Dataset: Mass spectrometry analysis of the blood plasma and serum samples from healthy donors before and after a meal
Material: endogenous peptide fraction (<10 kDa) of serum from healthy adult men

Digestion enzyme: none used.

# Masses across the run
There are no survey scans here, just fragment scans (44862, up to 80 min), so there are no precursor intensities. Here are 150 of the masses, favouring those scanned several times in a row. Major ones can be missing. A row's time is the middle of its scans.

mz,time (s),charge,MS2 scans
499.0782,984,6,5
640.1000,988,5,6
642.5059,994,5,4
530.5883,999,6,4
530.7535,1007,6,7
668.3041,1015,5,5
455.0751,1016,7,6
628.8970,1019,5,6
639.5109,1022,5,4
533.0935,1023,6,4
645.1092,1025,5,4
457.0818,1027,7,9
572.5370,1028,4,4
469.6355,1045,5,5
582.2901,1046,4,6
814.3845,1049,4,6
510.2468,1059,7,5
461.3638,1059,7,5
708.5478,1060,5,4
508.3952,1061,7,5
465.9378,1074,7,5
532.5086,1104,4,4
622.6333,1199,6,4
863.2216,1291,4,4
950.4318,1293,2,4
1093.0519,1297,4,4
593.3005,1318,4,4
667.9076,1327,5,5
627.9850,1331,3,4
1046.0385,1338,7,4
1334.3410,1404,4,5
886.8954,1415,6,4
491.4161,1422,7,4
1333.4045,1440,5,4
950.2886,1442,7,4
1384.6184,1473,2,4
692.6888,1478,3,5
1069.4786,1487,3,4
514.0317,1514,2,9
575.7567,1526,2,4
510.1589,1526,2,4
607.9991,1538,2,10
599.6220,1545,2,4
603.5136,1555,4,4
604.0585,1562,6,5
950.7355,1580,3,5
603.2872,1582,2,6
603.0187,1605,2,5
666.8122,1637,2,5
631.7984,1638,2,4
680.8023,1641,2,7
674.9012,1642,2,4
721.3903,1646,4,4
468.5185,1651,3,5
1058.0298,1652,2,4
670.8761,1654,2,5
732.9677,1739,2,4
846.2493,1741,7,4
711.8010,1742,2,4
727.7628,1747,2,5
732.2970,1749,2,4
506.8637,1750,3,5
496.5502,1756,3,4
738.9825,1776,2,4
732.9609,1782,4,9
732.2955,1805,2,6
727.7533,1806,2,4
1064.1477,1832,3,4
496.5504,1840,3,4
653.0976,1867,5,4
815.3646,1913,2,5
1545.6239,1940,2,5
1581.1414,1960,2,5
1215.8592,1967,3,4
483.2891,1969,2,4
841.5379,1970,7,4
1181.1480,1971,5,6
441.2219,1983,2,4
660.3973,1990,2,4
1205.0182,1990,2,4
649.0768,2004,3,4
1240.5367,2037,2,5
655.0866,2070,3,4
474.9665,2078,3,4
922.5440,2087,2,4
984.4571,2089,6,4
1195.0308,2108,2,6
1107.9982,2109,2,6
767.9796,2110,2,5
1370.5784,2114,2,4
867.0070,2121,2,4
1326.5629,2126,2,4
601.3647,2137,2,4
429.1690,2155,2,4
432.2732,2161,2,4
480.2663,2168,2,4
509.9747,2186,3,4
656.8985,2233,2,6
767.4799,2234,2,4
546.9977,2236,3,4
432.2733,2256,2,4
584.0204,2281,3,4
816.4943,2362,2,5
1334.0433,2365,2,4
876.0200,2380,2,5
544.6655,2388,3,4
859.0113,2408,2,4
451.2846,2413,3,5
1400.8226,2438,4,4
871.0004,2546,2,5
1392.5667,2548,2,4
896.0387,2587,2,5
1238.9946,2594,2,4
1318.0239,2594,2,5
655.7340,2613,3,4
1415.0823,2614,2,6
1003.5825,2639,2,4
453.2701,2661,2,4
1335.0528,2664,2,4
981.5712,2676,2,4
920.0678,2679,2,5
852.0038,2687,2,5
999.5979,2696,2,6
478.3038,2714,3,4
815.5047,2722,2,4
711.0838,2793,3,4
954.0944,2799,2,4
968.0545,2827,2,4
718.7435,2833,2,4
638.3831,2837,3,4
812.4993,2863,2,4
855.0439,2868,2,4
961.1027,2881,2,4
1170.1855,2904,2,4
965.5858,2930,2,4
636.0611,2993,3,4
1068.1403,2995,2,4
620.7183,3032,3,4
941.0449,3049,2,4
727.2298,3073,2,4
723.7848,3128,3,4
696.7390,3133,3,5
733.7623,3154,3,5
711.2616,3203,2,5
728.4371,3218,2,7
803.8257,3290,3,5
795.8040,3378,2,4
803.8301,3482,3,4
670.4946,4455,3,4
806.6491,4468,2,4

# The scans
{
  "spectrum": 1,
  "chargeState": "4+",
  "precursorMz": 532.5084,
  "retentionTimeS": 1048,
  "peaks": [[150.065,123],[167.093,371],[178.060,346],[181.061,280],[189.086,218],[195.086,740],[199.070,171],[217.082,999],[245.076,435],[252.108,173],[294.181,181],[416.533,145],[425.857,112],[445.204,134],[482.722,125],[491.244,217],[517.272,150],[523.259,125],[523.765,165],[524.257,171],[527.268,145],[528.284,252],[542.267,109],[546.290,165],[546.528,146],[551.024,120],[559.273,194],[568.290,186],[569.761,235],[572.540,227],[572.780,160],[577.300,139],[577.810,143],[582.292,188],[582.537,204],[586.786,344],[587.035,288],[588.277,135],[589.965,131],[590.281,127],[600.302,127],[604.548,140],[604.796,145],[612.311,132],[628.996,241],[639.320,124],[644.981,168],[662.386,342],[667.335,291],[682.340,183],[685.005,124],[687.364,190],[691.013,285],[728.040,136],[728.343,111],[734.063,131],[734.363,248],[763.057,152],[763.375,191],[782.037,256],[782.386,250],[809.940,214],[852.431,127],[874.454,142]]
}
Match: GHGLGHGHEQQHGLGHGHKF - highly likely
From: Kininogen-1 (KNG1, P01042)
Peak labels: y(2) = 294.181, y(6) = 682.340, y(8) = 852.431, y(16)+++ = 588.277, y(18)+++ = 644.981, b(2) = 195.086, b(3) = 252.108, b(6) = 559.273, b(11)++ = 569.761, b(12)+++ = 425.857, a(2) = 167.093

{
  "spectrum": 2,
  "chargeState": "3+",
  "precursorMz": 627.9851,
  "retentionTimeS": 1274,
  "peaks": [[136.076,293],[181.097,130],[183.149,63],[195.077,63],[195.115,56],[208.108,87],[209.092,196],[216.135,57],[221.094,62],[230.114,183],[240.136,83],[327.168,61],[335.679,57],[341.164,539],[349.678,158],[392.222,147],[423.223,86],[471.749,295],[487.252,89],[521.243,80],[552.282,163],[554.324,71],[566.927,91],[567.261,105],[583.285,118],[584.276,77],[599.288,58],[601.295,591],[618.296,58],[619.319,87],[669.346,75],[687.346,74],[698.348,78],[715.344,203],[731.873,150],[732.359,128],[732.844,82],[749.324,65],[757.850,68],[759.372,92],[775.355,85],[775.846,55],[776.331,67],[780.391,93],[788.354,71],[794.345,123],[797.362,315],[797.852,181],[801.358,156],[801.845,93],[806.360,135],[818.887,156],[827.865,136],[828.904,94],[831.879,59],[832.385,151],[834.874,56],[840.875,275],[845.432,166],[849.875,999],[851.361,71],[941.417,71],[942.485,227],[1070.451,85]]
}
Match: QPPPPPYYPPEDKKTQ - highly likely
From: WW domain-binding protein 2 (WBP2, Q969T9)
Peak labels: y(7) = 845.432, y(7)++ = 423.223, y(8) = 942.485, y(8)++ = 471.749, y(12)++ = 731.873, y(13)++ = 780.391, y(14)++ = 828.904, y(2)-H2O = 230.114, b(2)-H2O = 208.108, b(2)-NH3 = 209.092, b(7)-H2O = 759.372, internal-PPYY = 521.243, internal-PPPPY = 552.282, internal-PPPYY = 618.296, internal-PPPPYY = 715.344, immonium Y = 136.076
Probably co-isolated: YNRGDSTFESKSYKMA, 3+, precursor 628.63. Ions: y(2) = 221.094, y(5) = 599.288, b(7) = 794.345, b(8) = 941.417, b(9) = 1070.451

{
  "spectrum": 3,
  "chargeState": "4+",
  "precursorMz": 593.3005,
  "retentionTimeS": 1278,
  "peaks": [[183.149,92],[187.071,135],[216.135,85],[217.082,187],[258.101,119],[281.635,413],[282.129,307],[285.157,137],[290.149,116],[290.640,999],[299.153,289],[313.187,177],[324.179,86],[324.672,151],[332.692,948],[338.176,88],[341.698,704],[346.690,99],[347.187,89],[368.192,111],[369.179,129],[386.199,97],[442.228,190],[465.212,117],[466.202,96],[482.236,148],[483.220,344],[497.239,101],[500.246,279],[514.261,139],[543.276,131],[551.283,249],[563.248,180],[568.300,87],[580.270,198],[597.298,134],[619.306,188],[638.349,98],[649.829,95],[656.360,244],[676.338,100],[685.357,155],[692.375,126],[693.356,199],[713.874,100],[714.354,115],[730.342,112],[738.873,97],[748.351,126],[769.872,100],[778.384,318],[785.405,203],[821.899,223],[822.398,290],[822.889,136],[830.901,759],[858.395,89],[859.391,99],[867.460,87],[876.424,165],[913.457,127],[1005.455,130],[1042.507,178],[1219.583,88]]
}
Match: QEKNPLPSKETIEQEKQAGES - highly likely
From: Thymosin beta-4 (TMSB4X, P62328)
Peak labels: y(6) = 619.306, y(7) = 748.351, y(9) = 1005.455, y(11) = 1219.583, y(13)++ = 738.873, y(15)++ = 830.901, b(3) = 386.199, b(4) = 500.246, b(5) = 597.298, b(5)++ = 299.153, y(2)-H2O = 217.082, y(7)-H2O = 730.342, y(8)-H2O = 858.395, y(8)-NH3 = 859.391, y(15)-H2O++ = 821.899, y(15)-NH3++ = 822.398, b(3)-H2O = 368.192, b(3)-NH3 = 369.179, b(4)-H2O = 482.236, b(4)-NH3 = 483.220, b(5)-NH3 = 580.270, b(5)-H2O++ = 290.149, b(5)-NH3++ = 290.640, b(6)-H2O = 692.375, b(6)-NH3 = 693.356, b(6)-H2O++ = 346.690, b(6)-NH3++ = 347.187, internal-GE = 187.071, internal-SK = 216.135, internal-PSK = 313.187, internal-PSKE = 442.228, internal-QEKQ = 514.261, internal-PSKET = 543.276, internal-PSKETI = 656.360

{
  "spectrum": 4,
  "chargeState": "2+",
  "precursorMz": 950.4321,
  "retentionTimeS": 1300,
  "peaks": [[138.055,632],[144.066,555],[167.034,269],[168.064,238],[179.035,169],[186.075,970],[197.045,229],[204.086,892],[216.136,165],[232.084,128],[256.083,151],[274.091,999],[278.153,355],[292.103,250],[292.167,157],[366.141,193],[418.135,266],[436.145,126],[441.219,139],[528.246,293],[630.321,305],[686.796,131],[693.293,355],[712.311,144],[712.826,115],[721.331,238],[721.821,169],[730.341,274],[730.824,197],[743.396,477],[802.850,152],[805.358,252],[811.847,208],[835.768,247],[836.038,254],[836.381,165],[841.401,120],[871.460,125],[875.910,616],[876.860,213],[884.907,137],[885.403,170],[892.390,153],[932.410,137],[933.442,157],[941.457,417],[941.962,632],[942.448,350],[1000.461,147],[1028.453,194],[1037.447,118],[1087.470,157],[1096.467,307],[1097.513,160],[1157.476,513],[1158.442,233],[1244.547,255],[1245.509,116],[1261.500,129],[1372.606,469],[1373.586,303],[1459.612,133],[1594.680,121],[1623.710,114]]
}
Match: SYNRGDSTFESKSYKM - highly likely
From: Fibrinogen alpha chain (FGA, P02671)
Peak labels: y(2) = 278.153, y(3) = 441.219, y(4) = 528.246, b(6) = 693.293, b(9) = 1028.453, b(10) = 1157.476, b(12) = 1372.606, b(12)++ = 686.796, b(14)++ = 811.847, b(15)++ = 875.910, b(13)-H2O++ = 721.331, b(13)-NH3++ = 721.821, b(14)-H2O++ = 802.850

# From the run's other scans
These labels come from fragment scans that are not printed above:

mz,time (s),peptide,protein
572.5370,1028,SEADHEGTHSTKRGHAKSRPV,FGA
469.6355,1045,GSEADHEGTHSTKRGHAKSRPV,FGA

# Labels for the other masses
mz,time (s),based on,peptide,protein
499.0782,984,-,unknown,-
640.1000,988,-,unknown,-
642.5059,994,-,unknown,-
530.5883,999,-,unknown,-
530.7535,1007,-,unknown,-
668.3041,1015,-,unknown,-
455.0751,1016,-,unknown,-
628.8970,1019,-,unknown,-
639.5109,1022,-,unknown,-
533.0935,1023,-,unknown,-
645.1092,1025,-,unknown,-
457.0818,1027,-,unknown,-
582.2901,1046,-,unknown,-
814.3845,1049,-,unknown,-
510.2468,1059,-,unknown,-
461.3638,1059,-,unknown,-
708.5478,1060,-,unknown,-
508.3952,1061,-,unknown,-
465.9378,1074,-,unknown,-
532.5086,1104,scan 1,GHGLGHGHEQQHGLGHGHKF,KNG1
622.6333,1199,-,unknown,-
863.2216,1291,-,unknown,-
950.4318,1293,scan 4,SYNRGDSTFESKSYKM,FGA
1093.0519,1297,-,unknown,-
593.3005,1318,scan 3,QEKNPLPSKETIEQEKQAGES,TMSB4X
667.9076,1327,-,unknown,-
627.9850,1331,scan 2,QPPPPPYYPPEDKKTQ,WBP2
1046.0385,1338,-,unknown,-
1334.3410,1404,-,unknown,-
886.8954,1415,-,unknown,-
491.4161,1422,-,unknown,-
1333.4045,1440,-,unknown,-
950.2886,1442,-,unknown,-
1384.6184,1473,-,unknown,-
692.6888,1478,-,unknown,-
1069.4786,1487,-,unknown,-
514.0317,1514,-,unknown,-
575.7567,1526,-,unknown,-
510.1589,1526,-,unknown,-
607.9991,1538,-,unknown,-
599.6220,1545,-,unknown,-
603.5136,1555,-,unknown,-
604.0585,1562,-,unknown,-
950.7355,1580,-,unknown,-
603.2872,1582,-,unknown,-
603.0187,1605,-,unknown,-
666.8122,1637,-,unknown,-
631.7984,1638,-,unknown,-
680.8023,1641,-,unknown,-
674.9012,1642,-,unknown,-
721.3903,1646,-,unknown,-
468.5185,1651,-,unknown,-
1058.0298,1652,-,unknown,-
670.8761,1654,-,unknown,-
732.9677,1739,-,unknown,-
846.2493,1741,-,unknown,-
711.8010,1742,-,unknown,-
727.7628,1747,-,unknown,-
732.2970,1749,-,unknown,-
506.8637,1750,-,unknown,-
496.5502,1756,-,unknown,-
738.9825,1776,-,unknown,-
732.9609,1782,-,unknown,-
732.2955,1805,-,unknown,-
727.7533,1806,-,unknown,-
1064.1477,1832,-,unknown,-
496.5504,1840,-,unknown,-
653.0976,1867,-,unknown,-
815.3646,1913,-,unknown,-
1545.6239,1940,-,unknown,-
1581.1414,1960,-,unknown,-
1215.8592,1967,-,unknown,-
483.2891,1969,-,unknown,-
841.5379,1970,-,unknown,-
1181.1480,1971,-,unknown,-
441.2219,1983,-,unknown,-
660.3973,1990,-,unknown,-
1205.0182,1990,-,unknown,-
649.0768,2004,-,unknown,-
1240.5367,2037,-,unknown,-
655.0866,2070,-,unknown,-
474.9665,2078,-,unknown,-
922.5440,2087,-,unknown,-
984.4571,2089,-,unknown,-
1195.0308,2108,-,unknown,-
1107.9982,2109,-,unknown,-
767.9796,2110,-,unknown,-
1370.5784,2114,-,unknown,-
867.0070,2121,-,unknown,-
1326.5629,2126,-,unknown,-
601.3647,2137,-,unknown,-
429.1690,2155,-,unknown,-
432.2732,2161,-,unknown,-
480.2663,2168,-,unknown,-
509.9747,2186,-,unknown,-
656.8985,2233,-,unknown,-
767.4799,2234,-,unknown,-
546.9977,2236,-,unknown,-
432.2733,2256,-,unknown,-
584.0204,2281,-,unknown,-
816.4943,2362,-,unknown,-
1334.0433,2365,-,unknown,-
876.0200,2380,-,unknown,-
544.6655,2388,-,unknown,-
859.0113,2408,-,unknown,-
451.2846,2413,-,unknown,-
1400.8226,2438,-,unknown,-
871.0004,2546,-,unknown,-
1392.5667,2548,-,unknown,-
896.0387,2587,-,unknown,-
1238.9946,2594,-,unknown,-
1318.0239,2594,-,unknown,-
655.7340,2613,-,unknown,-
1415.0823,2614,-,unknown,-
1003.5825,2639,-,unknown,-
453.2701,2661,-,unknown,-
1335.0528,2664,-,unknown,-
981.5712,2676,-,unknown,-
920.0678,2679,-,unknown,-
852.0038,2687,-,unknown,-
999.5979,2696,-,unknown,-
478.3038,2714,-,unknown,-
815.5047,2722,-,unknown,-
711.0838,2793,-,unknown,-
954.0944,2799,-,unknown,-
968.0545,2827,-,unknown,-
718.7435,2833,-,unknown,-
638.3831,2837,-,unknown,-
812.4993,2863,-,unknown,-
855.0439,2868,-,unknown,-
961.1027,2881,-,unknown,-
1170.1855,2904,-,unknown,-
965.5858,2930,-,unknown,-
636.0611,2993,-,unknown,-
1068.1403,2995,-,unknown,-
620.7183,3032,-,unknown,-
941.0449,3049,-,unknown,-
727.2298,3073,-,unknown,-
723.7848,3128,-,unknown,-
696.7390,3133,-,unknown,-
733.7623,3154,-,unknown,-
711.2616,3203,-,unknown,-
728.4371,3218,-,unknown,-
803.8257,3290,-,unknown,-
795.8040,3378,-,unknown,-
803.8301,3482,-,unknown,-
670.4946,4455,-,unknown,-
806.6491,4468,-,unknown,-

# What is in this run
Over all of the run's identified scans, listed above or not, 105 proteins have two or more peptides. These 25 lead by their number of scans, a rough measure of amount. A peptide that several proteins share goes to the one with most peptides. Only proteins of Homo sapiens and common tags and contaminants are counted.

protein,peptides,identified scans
"Fibrinogen alpha chain (FGA, P02671)",140,734
"Thymosin beta-4 (TMSB4X, P62328)",34,134
"Zyxin (ZYX, Q15942)",59,124
"Caveolae-associated protein 2 (CAVIN2, O95810)",70,119
"Fibrinogen beta chain (FGB, P02675)",8,109
"Talin-1 (TLN1, Q9Y490)",43,83
"Caldesmon (CALD1, Q05682)",35,72
"PDZ and LIM domain protein 1 (PDLIM1, O00151)",28,59
"Inter-alpha-trypsin inhibitor heavy chain H4 (ITIH4, Q14624)",23,51
"Kininogen-1 (KNG1, P01042)",11,44
"Alpha-synuclein (SNCA, P37840)",23,39
"LIM and SH3 domain protein 1 (LASP1, Q14847)",21,37
"Tubulin alpha-1C chain (TUBA1C, Q9BQE3)",23,36
"Src substrate cortactin (CTTN, Q14247)",22,36
"Complement C4-A (C4A, P0C0L4) (or a close relative)",9,33
"Adenylyl cyclase-associated protein 1 (CAP1, Q01518)",15,32
"Complement C3 (C3, P01024)",9,32
"PDZ and LIM domain protein 7 (PDLIM7, Q9NR12)",14,29
"Tubulin beta-1 chain (TUBB1, Q9H4B7)",13,29
"Actin, cytoplasmic 2 (ACTG1, P63261) (or a close relative)",14,24
"Tropomyosin alpha-4 chain (TPM4, P67936)",19,20
"Moesin (MSN, P26038)",12,19
"Serglycin (SRGN, P10124)",11,19
"Myosin-9 (MYH9, P35579)",12,16
"Nexilin (NEXN, Q0ZGT2)",11,15